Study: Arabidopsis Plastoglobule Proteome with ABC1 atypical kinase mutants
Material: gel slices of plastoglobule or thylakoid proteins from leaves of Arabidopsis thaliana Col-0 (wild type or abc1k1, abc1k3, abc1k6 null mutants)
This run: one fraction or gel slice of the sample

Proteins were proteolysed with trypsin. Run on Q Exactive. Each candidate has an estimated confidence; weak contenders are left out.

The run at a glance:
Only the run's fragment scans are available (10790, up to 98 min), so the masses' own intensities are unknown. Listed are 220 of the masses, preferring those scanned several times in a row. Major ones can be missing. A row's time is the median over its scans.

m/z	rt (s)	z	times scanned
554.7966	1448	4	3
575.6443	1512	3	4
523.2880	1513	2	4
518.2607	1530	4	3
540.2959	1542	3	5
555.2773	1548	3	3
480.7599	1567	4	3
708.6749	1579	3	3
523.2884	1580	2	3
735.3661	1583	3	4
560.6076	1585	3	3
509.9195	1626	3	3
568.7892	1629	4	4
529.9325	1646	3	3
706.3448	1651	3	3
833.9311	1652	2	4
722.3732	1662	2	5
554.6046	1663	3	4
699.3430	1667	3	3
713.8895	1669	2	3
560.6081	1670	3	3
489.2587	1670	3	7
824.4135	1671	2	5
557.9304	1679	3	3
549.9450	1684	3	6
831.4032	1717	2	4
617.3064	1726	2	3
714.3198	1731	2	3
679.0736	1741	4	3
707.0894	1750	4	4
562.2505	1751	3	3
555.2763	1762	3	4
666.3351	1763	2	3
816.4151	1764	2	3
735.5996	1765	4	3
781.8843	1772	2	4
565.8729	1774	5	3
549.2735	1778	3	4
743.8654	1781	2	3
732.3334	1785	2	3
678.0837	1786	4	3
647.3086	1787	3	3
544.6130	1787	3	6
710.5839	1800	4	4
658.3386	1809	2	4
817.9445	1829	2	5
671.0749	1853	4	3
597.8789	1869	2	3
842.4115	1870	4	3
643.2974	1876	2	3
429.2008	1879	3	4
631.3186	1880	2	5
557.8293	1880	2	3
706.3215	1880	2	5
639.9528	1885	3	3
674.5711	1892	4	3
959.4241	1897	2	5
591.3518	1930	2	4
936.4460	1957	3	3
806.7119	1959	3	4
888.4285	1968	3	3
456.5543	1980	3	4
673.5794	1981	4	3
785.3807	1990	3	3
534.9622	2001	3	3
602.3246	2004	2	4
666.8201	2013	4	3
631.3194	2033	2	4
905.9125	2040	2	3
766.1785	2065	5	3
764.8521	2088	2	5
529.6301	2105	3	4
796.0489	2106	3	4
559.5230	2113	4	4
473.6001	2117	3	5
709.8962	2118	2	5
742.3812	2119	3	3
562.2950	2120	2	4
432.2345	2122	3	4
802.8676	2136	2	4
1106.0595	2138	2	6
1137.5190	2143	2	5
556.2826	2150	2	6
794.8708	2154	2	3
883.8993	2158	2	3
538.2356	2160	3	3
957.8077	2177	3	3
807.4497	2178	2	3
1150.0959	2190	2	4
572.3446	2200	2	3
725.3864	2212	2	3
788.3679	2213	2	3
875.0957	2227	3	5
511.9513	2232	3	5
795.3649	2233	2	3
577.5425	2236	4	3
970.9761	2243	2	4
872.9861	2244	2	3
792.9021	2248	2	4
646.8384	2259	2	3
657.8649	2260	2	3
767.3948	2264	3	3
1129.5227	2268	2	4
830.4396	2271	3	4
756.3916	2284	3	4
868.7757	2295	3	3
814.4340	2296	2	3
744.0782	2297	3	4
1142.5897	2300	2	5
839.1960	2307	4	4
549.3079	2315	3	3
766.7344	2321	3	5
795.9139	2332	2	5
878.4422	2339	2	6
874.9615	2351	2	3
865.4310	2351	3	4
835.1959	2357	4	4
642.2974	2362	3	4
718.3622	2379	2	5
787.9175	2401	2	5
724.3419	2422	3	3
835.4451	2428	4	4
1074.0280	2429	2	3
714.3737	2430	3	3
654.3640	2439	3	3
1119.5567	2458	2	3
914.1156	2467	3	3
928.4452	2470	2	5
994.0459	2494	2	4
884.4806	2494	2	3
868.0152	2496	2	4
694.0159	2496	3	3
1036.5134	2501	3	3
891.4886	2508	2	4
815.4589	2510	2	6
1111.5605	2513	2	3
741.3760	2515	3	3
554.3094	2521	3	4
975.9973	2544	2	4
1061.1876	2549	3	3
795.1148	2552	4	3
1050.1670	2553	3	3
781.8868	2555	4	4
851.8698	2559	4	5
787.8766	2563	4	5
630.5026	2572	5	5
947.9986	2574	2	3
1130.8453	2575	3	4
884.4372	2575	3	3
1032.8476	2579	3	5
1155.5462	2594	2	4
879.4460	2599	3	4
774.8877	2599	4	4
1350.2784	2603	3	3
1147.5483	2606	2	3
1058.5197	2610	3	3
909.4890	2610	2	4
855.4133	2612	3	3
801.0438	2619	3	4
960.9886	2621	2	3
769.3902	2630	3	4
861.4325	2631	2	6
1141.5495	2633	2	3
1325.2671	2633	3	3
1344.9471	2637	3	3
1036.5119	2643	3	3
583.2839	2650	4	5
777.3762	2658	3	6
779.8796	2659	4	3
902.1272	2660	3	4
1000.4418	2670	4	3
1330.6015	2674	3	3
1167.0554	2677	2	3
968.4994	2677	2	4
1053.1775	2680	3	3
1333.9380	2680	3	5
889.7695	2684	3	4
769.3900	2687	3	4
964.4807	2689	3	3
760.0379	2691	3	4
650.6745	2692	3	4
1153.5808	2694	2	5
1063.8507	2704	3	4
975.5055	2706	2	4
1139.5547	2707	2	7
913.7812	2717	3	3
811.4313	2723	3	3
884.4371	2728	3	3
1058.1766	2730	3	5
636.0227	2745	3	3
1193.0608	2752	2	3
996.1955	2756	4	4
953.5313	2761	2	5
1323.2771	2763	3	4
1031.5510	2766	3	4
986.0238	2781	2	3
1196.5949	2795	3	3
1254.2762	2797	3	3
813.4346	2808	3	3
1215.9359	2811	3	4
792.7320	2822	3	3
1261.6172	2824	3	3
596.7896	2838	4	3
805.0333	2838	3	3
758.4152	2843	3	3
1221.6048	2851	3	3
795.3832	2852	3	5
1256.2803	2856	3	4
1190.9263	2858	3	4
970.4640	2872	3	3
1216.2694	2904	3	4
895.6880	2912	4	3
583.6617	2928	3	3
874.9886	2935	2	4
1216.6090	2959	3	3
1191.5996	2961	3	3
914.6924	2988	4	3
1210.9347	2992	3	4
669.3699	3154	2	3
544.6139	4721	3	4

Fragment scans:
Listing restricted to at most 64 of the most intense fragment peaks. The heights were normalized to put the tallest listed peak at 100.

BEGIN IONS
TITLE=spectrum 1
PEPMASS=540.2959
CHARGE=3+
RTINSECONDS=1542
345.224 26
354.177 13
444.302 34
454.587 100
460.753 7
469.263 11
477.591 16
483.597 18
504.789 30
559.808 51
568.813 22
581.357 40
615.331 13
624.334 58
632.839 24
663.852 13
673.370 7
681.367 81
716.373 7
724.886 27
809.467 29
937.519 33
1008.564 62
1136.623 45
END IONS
Fragment ions:
345.224 → y(3)
354.177 → PQQ internal
460.753 → y(8)-NH3(2+)
469.263 → y(8)(2+)
504.789 → y(9)(2+)
559.808 → y(10)-H2O(2+)
568.813 → y(10)(2+)
581.357 → y(5)
624.334 → y(11)-NH3(2+)
632.839 → y(11)(2+)
681.367 → y(12)(2+)
716.373 → y(13)-NH3(2+)
724.886 → y(13)(2+)
809.467 → y(7)
937.519 → y(8)
1008.564 → y(9)
1136.623 → y(10)
Rank 1: VASPQQAQEVHVAVR
Confidence in the match: 0.99
From: Triosephosphate isomerase, chloroplastic (TIM, Q9SKP6)

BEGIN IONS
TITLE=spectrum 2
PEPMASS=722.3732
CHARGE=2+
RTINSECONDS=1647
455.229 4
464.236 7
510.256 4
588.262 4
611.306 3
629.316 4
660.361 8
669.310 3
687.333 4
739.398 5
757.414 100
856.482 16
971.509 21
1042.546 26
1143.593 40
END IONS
Fragment ions:
455.229 → b(5)-H2O
464.236 → y(4)
510.256 → PPVSE internal
588.262 → b(6)
611.306 → PPVSET internal
660.361 → y(6)
687.333 → b(7)
739.398 → y(7)-H2O
757.414 → y(7)
856.482 → y(8)
971.509 → y(9)
1042.546 → y(10)
1143.593 → y(11)
Rank 1: SNVTADVPPVSETK
Confidence in the match: 0.99
From: Protein THYLAKOID FORMATION 1, chloroplastic (THF1, Q9SKT0)

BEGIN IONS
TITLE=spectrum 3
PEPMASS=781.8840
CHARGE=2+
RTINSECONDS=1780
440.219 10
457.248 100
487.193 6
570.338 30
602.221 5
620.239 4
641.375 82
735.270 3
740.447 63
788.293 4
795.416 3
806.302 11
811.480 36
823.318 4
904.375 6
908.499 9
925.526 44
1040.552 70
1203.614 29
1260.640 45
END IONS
Fragment ions:
457.248 → y(5)
570.338 → y(6)
620.239 → b(7)-H2O
641.375 → y(7)
740.447 → y(8)
806.302 → b(9)-NH3
811.480 → y(9)
823.318 → b(9)
904.375 → b(10)-H2O
908.499 → y(10)-NH3
925.526 → y(10)
1040.552 → y(11)
1203.614 → y(12)
1260.640 → y(13)
Rank 1: GGSTGYDNAVALPAGGR
Confidence in the match: 0.99
From: Oxygen-evolving enhancer protein 1-1, chloroplastic (PSBO1, P23321) (or a close relative)

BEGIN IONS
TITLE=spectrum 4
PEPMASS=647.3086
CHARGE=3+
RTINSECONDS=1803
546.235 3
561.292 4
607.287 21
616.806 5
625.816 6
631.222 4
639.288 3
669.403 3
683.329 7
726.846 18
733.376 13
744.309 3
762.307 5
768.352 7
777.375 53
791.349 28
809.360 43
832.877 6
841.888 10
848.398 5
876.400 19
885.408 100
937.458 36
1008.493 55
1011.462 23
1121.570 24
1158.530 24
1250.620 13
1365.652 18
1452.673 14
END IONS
Fragment ions:
561.292 → y(9)(2+)
607.287 → y(5)
616.806 → y(10)-H2O(2+)
625.816 → y(10)(2+)
683.329 → y(11)(2+)
726.846 → y(12)(2+)
768.352 → b(14)-H2O(2+)
791.349 → y(6)-H2O
809.360 → y(6)
832.877 → y(14)-H2O(2+)
841.888 → y(14)(2+)
876.400 → y(15)-H2O(2+)
885.408 → y(15)(2+)
937.458 → y(7)
1008.493 → y(8)
1121.570 → y(9)
1250.620 → y(10)
1365.652 → y(11)
1452.673 → y(12)
Rank 1: AVSETSDELAKW(+15.99)YGPDR
Confidence in the match: 0.90
From: Chlorophyll a-b binding protein CP26, chloroplastic (LHCB5, Q9XF89)

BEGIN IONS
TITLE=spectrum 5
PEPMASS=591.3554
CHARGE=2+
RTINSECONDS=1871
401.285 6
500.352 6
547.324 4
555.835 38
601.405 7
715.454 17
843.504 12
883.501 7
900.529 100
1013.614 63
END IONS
Fragment ions:
401.285 → y(3)
500.352 → y(4)
547.324 → y(10)-NH3(2+)
555.835 → y(10)(2+)
601.405 → y(5)
715.454 → y(6)
843.504 → y(7)
883.501 → y(8)-NH3
900.529 → y(8)
1013.614 → y(9)
Rank 1: APLGQNTVLLR
Confidence in the match: 0.99
From: Large ribosomal subunit protein eL18x (RPL18C, Q940B0) (or a close relative)

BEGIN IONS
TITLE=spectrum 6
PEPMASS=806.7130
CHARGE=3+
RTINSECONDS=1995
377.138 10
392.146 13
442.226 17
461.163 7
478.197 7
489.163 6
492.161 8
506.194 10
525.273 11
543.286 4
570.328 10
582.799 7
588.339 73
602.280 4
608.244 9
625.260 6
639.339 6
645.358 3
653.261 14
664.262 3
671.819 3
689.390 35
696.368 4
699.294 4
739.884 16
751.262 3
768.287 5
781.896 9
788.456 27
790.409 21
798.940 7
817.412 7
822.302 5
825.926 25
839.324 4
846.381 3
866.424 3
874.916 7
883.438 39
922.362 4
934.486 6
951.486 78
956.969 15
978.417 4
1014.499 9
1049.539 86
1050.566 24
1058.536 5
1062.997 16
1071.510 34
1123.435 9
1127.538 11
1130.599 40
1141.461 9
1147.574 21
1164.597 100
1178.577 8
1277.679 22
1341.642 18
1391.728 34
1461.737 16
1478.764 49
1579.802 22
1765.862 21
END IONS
Fragment ions:
392.146 → b(3)
478.197 → a(4)
489.163 → b(4)-NH3
506.194 → b(4)
570.328 → y(5)-H2O
582.799 → y(10)(2+)
588.339 → y(5)
625.260 → a(5)
639.339 → y(11)(2+)
653.261 → b(5)
689.390 → y(6)
696.368 → y(12)(2+)
739.884 → y(13)(2+)
751.262 → b(6)-NH3
768.287 → b(6)
781.896 → y(14)-NH3(2+)
788.456 → y(7)
790.409 → y(14)(2+)
817.412 → y(15)-NH3(2+)
822.302 → b(7)-NH3
825.926 → y(15)(2+)
839.324 → b(7)
874.916 → y(16)-NH3(2+)
883.438 → y(16)(2+)
922.362 → b(8)-H2O
951.486 → y(8)
956.969 → y(17)(2+)
1050.566 → y(9)
1062.997 → y(19)-NH3(2+)
1071.510 → y(19)(2+)
1123.435 → b(10)-H2O
1141.461 → b(10)
1147.574 → y(10)-NH3
1164.597 → y(10)
1277.679 → y(11)
1391.728 → y(12)
1461.737 → y(13)-NH3
1478.764 → y(13)
1579.802 → y(14)
1765.862 → y(16)
Rank 1: FEDNFDATSNLNVM(+31.99)VTPTDKK
Confidence in the match: 0.90
From: Oxygen-evolving enhancer protein 2-1, chloroplastic (PSBP1, Q42029)

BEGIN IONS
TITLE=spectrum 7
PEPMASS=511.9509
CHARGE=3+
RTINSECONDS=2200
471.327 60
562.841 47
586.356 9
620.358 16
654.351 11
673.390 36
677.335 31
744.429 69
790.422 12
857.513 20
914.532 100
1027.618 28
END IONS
Fragment ions:
471.327 → y(4)
562.841 → y(11)(2+)
586.356 → y(5)
620.358 → y(12)(2+)
673.390 → y(6)
677.335 → b(6)
744.429 → y(7)
790.422 → b(7)
857.513 → y(8)
914.532 → y(9)
1027.618 → y(10)
Rank 1: FFDPLGLASDPVKK
Confidence in the match: 0.99
From: Chlorophyll a-b binding protein CP29.2, chloroplastic (LHCB4.2, Q9XF88)

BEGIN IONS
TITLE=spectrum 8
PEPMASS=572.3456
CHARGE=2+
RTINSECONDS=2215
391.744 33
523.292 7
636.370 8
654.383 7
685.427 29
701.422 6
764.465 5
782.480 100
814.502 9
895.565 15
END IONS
Fragment ions:
391.744 → y(7)(2+)
636.370 → PPNLTL internal
685.427 → y(6)
764.465 → y(7)-H2O
782.480 → y(7)
895.565 → y(8)
Rank 1: FTLPPNLTLK
Confidence in the match: 0.90
From: Glycolate oxidase 2 (GLO2, Q9LRS0) (or a close relative)

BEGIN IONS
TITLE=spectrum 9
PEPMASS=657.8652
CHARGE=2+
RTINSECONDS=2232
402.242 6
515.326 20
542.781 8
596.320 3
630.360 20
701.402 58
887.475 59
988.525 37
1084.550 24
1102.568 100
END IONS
Fragment ions:
402.242 → y(3)
515.326 → y(4)
542.781 → y(9)-H2O(2+)
596.320 → b(5)-H2O
630.360 → y(5)
701.402 → y(6)
887.475 → y(7)
988.525 → y(8)
1084.550 → y(9)-H2O
1102.568 → y(9)
Rank 1: VINTWADIINR
Confidence in the match: 0.99
From: Photosystem II protein D1 (psbA, P83755)

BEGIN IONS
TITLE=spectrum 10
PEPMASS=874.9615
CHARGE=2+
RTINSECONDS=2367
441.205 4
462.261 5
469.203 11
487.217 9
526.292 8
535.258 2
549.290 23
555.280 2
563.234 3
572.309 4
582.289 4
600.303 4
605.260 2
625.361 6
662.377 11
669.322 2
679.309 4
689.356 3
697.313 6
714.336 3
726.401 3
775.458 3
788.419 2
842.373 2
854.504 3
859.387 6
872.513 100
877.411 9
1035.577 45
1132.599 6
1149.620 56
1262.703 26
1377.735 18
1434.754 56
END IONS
Fragment ions:
462.261 → y(4)
469.203 → b(6)-H2O
487.217 → b(6)
526.292 → PLISD internal
549.290 → y(5)
572.309 → a(7)
582.289 → b(7)-H2O
600.303 → b(7)
625.361 → PLISDV internal
662.377 → y(6)
697.313 → b(8)-NH3
714.336 → b(8)
775.458 → y(7)
854.504 → y(8)-H2O
859.387 → b(9)-H2O
872.513 → y(8)
877.411 → b(9)
1035.577 → y(9)
1132.599 → y(10)-NH3
1149.620 → y(10)
1262.703 → y(11)
1377.735 → y(12)
1434.754 → y(13)
Rank 1: SGGLGDLNYPLISDVTK
Confidence in the match: 0.99
From: 2-Cys peroxiredoxin BAS1, chloroplastic (BAS1, Q96291)

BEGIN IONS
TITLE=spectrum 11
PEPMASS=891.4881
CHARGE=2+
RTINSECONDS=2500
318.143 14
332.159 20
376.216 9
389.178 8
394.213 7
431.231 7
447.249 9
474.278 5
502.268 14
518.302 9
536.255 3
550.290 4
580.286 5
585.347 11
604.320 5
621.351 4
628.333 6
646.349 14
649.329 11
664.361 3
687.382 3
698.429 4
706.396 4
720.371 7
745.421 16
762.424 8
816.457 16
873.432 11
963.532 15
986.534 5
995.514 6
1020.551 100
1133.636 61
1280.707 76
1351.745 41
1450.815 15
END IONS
Fragment ions:
332.159 → b(3)
376.216 → y(4)
431.231 → b(4)
447.249 → y(5)
474.278 → a(5)
502.268 → b(5)
518.302 → y(6)
628.333 → y(7)-H2O
646.349 → y(7)
649.329 → b(6)
698.429 → b(7)-CH4SO
745.421 → y(8)
762.424 → b(7)
816.457 → y(9)
963.532 → y(10)
1020.551 → y(11)
1133.636 → y(12)
1280.707 → y(13)
1351.745 → y(14)
1450.815 → y(15)
Rank 1: LAM(+15.99)VAFLGFAVQAAATGK
Confidence in the match: 0.99
From: Chlorophyll a-b binding protein CP29.1, chloroplastic (LHCB4.1, Q07473)

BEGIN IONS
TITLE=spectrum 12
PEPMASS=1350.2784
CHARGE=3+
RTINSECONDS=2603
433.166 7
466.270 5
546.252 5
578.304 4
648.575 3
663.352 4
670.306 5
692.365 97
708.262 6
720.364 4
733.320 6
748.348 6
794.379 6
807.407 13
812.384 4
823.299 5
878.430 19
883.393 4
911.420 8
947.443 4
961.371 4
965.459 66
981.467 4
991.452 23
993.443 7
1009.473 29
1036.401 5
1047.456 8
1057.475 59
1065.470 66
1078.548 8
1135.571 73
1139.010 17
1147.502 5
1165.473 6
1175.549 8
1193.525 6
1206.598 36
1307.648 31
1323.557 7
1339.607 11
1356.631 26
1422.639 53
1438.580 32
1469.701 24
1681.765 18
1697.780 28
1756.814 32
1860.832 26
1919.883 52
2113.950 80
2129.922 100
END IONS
Fragment ions:
466.270 → y(4)
578.304 → b(5)
692.365 → y(6)
708.262 → PGDYGW(+31.99) internal
794.379 → b(7)
878.430 → y(8)
947.443 → y(9)-H2O
965.459 → y(9)
981.467 → a(9)
991.452 → b(9)-H2O
1009.473 → b(9)
1065.470 → y(20)(2+)
1078.548 → y(10)
1135.571 → y(11)
1175.549 → b(11)-H2O
1193.525 → b(11)
1206.598 → y(12)
1307.648 → y(13)
1339.607 → b(12)-NH3
1356.631 → b(12)
1469.701 → b(13)
1697.780 → y(16)
1756.814 → b(16)
1860.832 → y(17)
1919.883 → b(17)
2129.922 → y(20)
Rank 1: YLGPFSENTPSYLTGEYPGDYGW(+31.99)DTAGLSADPETFAK
Confidence in the match: 0.85
From: Chlorophyll a-b binding protein 2.2, chloroplastic (LHCB2.2, Q9S7J7) (or a close relative)

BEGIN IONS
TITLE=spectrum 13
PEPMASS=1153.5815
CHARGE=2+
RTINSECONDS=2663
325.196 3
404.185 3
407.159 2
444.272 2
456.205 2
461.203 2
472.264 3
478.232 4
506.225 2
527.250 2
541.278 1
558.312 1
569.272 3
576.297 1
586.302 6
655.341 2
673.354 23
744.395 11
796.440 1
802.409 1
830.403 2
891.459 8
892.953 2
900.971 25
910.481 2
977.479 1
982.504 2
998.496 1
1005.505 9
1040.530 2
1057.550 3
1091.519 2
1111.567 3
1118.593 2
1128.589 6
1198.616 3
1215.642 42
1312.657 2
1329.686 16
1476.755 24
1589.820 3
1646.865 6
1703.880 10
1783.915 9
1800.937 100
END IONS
Fragment ions:
478.232 → a(5)
506.225 → b(5)
527.250 → PTQEA internal
576.297 → y(5)
586.302 → PGGIFN internal
655.341 → y(6)-H2O
673.354 → y(6)
744.395 → y(7)
802.409 → a(9)
830.403 → b(9)
891.459 → y(8)
900.971 → y(17)(2+)
977.479 → b(10)
982.504 → y(18)(2+)
1005.505 → y(9)
1091.519 → b(11)
1118.593 → y(10)
1198.616 → y(11)-NH3
1215.642 → y(11)
1312.657 → y(12)-NH3
1329.686 → y(12)
1476.755 → y(13)
1646.865 → y(15)
1703.880 → y(16)
1783.915 → y(17)-NH3
1800.937 → y(17)
Rank 1: GEVGYPGGIFNPLNFAPTQEAK
Confidence in the match: 0.99
From: Chlorophyll a-b binding protein 4, chloroplastic (LHCA4, P27521)

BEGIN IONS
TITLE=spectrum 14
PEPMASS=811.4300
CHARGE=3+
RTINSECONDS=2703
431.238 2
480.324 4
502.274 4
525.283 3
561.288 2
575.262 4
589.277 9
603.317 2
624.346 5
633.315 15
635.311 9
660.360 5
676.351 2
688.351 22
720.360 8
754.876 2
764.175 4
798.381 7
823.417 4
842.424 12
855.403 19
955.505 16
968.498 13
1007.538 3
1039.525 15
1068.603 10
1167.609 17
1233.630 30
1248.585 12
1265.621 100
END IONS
Fragment ions:
480.324 → PGILV internal
525.283 → b(5)-CH4SO
561.288 → a(5)
589.277 → b(5)
633.315 → y(11)(2+)
635.311 → y(5)
660.360 → a(6)
688.351 → b(6)
798.381 → y(6)
842.424 → b(8)
855.403 → y(7)
955.505 → b(9)
968.498 → y(8)
1039.525 → y(9)
1068.603 → b(10)
1248.585 → y(11)-NH3
1265.621 → y(11)
Rank 1: WAM(+15.99)LAVPGILVPEALGYGNW(+31.99)VK
Confidence in the match: 0.65
Other possibilities: W(+15.99)AMLAVPGILVPEALGYGNW(+31.99)VK 0.20
Localization is not certain.
From: Chlorophyll a-b binding protein 6, chloroplastic (LHCA1, Q01667)

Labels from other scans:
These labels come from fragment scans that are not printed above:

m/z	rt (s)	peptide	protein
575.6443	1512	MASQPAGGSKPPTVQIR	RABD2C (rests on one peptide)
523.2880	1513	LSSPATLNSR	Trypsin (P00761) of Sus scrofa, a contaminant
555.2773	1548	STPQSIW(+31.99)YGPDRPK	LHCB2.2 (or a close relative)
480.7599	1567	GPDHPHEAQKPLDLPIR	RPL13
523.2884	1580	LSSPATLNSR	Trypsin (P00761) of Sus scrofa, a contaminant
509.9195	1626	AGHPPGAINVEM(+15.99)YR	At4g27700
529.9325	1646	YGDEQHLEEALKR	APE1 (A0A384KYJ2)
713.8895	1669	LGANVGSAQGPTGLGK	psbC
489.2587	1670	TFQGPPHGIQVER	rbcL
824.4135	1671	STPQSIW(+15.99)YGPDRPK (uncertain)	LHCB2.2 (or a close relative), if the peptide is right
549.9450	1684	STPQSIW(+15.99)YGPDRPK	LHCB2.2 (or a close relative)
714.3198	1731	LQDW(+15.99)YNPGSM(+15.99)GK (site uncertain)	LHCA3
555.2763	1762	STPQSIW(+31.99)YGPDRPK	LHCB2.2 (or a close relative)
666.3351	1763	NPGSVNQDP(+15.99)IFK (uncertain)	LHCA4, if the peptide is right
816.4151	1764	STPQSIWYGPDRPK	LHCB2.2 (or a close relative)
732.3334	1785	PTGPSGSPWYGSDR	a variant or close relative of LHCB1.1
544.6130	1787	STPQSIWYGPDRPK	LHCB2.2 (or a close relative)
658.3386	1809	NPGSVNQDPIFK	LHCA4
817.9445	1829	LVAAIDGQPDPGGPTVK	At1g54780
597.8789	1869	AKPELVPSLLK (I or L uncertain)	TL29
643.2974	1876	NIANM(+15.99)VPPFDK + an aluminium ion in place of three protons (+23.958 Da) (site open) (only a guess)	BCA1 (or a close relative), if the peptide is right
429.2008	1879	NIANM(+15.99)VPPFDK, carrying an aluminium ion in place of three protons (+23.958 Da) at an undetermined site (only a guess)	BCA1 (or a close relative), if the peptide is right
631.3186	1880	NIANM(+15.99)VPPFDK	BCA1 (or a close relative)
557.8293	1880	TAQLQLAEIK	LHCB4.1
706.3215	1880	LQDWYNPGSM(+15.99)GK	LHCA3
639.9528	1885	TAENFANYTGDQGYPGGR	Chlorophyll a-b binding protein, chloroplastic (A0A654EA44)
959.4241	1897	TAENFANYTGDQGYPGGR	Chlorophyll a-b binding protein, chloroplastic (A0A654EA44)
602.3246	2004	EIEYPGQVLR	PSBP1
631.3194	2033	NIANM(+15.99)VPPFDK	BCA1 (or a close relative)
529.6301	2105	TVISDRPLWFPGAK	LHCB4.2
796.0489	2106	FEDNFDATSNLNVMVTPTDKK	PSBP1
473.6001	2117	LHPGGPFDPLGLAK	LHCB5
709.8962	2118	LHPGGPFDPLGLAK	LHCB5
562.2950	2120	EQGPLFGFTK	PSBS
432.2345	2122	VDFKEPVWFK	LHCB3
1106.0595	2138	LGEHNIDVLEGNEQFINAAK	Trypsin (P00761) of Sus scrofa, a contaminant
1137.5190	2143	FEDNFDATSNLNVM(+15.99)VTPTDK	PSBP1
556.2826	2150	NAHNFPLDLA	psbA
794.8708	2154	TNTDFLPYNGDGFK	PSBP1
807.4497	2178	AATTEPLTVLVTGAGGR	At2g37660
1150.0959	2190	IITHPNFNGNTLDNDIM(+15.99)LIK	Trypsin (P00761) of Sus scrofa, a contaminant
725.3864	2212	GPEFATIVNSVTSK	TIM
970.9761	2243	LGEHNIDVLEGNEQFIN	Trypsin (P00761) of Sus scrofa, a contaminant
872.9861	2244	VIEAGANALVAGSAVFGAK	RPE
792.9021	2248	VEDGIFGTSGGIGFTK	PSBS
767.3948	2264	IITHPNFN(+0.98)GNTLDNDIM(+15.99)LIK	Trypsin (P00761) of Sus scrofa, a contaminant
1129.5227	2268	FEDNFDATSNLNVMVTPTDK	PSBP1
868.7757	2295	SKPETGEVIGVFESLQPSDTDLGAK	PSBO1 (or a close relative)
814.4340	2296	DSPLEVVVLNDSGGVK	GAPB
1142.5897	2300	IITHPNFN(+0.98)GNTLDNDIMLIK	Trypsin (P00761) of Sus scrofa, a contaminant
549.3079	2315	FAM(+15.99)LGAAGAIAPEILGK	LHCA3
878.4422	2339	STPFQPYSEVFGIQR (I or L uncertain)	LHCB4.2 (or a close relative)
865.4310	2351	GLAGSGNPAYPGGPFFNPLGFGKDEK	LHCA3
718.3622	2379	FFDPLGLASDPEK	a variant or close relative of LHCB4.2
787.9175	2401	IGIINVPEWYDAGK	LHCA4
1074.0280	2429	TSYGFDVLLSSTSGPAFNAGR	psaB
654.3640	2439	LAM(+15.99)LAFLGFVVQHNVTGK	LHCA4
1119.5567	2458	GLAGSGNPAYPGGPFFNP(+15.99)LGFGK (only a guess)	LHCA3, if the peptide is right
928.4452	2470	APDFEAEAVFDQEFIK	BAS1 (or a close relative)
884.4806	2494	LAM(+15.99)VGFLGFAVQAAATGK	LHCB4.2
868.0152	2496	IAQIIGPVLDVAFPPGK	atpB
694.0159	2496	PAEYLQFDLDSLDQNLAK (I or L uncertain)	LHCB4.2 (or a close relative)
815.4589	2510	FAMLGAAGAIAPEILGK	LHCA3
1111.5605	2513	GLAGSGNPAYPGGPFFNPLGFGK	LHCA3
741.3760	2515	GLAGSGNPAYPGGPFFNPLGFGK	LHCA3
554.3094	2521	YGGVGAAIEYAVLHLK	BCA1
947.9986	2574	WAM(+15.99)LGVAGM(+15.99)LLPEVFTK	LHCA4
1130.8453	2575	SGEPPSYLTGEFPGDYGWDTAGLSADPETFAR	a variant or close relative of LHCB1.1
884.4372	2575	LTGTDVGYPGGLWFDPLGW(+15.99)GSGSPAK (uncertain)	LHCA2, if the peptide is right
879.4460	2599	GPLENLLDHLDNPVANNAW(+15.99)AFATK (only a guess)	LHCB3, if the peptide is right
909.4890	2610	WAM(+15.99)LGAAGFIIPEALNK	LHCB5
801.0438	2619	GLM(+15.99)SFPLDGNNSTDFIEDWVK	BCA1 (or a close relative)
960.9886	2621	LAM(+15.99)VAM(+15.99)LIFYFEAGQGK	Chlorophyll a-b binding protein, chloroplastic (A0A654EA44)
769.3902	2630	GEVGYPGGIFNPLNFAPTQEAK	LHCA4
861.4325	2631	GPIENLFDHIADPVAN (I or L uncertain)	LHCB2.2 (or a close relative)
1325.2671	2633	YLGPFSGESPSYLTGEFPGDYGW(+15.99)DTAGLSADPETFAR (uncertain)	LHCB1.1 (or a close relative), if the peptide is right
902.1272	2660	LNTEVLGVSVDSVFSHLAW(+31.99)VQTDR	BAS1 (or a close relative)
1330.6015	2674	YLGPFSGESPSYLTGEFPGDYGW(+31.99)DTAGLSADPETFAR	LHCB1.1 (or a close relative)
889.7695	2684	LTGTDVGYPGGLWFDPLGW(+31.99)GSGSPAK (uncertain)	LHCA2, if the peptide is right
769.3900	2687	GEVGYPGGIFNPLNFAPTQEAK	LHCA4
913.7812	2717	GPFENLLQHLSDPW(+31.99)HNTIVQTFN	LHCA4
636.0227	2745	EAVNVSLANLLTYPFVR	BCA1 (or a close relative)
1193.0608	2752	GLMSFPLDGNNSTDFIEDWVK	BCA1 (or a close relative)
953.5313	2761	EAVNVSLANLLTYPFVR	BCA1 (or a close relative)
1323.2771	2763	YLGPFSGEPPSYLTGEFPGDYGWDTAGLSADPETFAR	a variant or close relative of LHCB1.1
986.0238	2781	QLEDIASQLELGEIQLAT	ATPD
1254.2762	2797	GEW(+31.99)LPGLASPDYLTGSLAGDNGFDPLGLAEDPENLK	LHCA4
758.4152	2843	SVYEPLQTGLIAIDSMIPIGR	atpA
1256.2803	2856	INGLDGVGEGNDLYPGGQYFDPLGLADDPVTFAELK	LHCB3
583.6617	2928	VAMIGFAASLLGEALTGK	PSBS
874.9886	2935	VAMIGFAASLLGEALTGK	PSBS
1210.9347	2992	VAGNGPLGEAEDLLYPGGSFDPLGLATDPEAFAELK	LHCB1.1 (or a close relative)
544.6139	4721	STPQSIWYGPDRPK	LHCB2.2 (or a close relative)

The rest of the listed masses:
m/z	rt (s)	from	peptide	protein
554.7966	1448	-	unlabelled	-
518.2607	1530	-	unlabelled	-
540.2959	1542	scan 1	VASPQQAQEVHVAVR	TIM
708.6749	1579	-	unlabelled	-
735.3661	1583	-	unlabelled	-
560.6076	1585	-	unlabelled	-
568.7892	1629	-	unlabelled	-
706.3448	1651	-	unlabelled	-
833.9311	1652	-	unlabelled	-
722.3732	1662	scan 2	SNVTADVPPVSETK	THF1
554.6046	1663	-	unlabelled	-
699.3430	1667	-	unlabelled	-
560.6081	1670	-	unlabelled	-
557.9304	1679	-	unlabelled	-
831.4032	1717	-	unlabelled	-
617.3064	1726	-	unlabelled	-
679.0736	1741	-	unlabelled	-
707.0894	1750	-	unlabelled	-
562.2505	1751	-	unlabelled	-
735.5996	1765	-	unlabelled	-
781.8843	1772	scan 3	GGSTGYDNAVALPAGGR	PSBO1 (or a close relative)
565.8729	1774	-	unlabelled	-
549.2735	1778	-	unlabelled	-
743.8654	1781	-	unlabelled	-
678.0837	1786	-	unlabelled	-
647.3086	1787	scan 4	AVSETSDELAKW(+15.99)YGPDR	LHCB5
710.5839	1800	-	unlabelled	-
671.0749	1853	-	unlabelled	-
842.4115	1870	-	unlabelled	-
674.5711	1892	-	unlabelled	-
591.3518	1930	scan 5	APLGQNTVLLR	RPL18C (or a close relative)
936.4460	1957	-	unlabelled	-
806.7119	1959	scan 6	FEDNFDATSNLNVM(+31.99)VTPTDKK	PSBP1
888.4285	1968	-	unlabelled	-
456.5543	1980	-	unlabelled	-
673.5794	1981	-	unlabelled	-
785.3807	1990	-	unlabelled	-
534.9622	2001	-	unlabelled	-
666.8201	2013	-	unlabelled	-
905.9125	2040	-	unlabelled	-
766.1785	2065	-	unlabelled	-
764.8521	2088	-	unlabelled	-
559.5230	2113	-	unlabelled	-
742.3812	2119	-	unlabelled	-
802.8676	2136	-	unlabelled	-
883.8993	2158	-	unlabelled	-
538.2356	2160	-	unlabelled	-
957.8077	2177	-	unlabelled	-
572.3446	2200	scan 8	FTLPPNLTLK	GLO2 (or a close relative)
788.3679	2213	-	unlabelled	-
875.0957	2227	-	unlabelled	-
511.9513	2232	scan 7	FFDPLGLASDPVKK	LHCB4.2
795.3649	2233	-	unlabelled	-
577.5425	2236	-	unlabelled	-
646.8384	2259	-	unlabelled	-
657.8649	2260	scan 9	VINTWADIINR	psbA
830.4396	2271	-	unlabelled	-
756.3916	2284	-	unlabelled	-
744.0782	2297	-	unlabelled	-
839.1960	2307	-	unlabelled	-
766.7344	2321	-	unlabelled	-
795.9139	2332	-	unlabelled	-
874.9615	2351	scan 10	SGGLGDLNYPLISDVTK	BAS1
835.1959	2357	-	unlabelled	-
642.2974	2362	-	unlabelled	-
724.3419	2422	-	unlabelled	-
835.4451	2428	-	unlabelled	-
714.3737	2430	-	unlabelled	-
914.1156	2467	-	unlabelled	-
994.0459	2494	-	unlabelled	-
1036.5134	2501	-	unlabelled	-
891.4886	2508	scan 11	LAM(+15.99)VAFLGFAVQAAATGK	LHCB4.1
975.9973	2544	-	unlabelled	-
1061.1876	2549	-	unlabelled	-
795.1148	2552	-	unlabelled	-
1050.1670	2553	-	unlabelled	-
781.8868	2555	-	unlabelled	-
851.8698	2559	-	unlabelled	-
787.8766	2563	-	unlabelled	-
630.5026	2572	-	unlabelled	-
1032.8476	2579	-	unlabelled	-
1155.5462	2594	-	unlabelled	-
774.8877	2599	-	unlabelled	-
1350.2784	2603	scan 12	YLGPFSENTPSYLTGEYPGDYGW(+31.99)DTAGLSADPETFAK	LHCB2.2 (or a close relative)
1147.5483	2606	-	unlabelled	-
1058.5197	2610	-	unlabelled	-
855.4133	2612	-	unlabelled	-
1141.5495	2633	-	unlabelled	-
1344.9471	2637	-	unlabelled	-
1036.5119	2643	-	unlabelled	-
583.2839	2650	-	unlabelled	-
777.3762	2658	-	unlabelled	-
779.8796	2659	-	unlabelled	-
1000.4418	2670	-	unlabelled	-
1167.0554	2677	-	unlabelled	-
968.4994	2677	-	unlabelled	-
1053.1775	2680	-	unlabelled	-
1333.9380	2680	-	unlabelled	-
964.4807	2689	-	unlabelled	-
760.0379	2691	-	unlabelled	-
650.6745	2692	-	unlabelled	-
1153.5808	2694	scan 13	GEVGYPGGIFNPLNFAPTQEAK	LHCA4
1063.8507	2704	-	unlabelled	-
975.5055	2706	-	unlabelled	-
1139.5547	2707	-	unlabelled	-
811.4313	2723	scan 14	WAM(+15.99)LAVPGILVPEALGYGNW(+31.99)VK (site uncertain)	LHCA1
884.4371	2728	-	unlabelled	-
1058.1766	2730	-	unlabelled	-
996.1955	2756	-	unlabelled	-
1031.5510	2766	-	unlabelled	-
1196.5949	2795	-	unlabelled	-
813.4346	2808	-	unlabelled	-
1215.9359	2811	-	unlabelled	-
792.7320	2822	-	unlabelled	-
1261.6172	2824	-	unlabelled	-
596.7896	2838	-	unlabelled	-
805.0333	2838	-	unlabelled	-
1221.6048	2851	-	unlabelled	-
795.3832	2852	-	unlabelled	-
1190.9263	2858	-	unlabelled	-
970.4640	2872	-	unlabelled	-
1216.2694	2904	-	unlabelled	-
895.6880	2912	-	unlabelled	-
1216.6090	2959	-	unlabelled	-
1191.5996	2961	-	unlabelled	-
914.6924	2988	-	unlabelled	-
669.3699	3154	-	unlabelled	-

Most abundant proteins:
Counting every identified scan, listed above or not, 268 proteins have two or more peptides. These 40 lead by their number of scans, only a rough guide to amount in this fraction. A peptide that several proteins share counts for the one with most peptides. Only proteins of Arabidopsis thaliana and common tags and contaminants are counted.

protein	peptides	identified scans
Trypsin (P00761, Sus scrofa), a common contaminant	22	339
Chlorophyll a-b binding protein CP26, chloroplastic (LHCB5, Q9XF89)	25	134
Chlorophyll a-b binding protein 2, chloroplastic (LHCB1.1, P0CJ48) (or a close relative)	43	109
Oxygen-evolving enhancer protein 2-1, chloroplastic (PSBP1, Q42029)	17	107
Chlorophyll a-b binding protein 4, chloroplastic (LHCA4, P27521)	23	81
Beta carbonic anhydrase 1, chloroplastic (BCA1, P27140)	24	79
Chlorophyll a-b binding protein 2.2, chloroplastic (LHCB2.2, Q9S7J7)	23	75
Photosystem I chlorophyll a/b-binding protein 3-1, chloroplastic (LHCA3, Q9SY97)	12	67
Photosystem II D2 protein (psbD, P56761)	15	53
Chlorophyll a-b binding protein 3, chloroplastic (LHCB3, Q9S7M0)	17	52
Chlorophyll a-b binding protein CP29.2, chloroplastic (LHCB4.2, Q9XF88)	11	47
2-Cys peroxiredoxin BAS1, chloroplastic (BAS1, Q96291)	16	38
ATP synthase subunit beta, chloroplastic (atpB, P19366)	18	37
Photosystem II 22 kDa protein, chloroplastic (PSBS, Q9XF91)	12	36
Chlorophyll a-b binding protein, chloroplastic (AN1_LOCUS1714, A0A654EA44)	12	33
Photosystem I chlorophyll a/b-binding protein 2, chloroplastic (LHCA2, Q9SYW8)	15	32
Chlorophyll a-b binding protein CP29.1, chloroplastic (LHCB4.1, Q07473)	3	32
Ribulose bisphosphate carboxylase large chain (rbcL, O03042)	15	31
ATP synthase subunit delta, chloroplastic (ATPD, Q9SSS9)	11	29
Chlorophyll a-b binding protein 6, chloroplastic (LHCA1, Q01667)	12	28
Oxygen-evolving enhancer protein 1-1, chloroplastic (PSBO1, P23321)	14	26
Triosephosphate isomerase, chloroplastic (TIM, Q9SKP6)	9	26
ATP synthase subunit alpha, chloroplastic (atpA, P56757)	8	23
Photosystem II protein D1 (psbA, P83755)	6	21
Chlorophyll a-b binding protein CP29.3, chloroplastic (LHCB4.3, Q9S7W1)	10	20
Cytochrome f (petA, P56771)	11	18
Probable ribose-5-phosphate isomerase 3, chloroplastic (RPI3, Q9S726)	6	18
Uncharacterized protein At2g37660, chloroplastic (At2g37660, O80934)	11	16
Superoxide dismutase [Mn] 1, mitochondrial (MSD1, O81235)	10	16
Thylakoid lumenal 29 kDa protein, chloroplastic (TL29, P82281)	10	16
Fructose-bisphosphate aldolase 2, chloroplastic (FBA2, Q944G9)	11	15
Probable plastid-lipid-associated protein 1, chloroplastic (PAP1, O81439)	9	14
Photosystem II CP43 reaction center protein (psbC, P56778)	8	14
UPF0603 protein At1g54780, chloroplastic (At1g54780, Q9ZVL6)	7	14
Ribulose-5-phosphate-3-epimerase, chloroplastic (RPE, Q9SAU2)	4	14
Glyceraldehyde-3-phosphate dehydrogenase GAPB, chloroplastic (GAPB, P25857)	11	13
Ribulose bisphosphate carboxylase/oxygenase activase, chloroplastic (RCA, P10896)	10	13
Thylakoid lumenal 19 kDa protein, chloroplastic (At3g63540, P82658)	9	13
20 kDa chaperonin, chloroplastic (CPN20, O65282)	8	13
Photosystem II CP47 reaction center protein (psbB, P56777)	8	13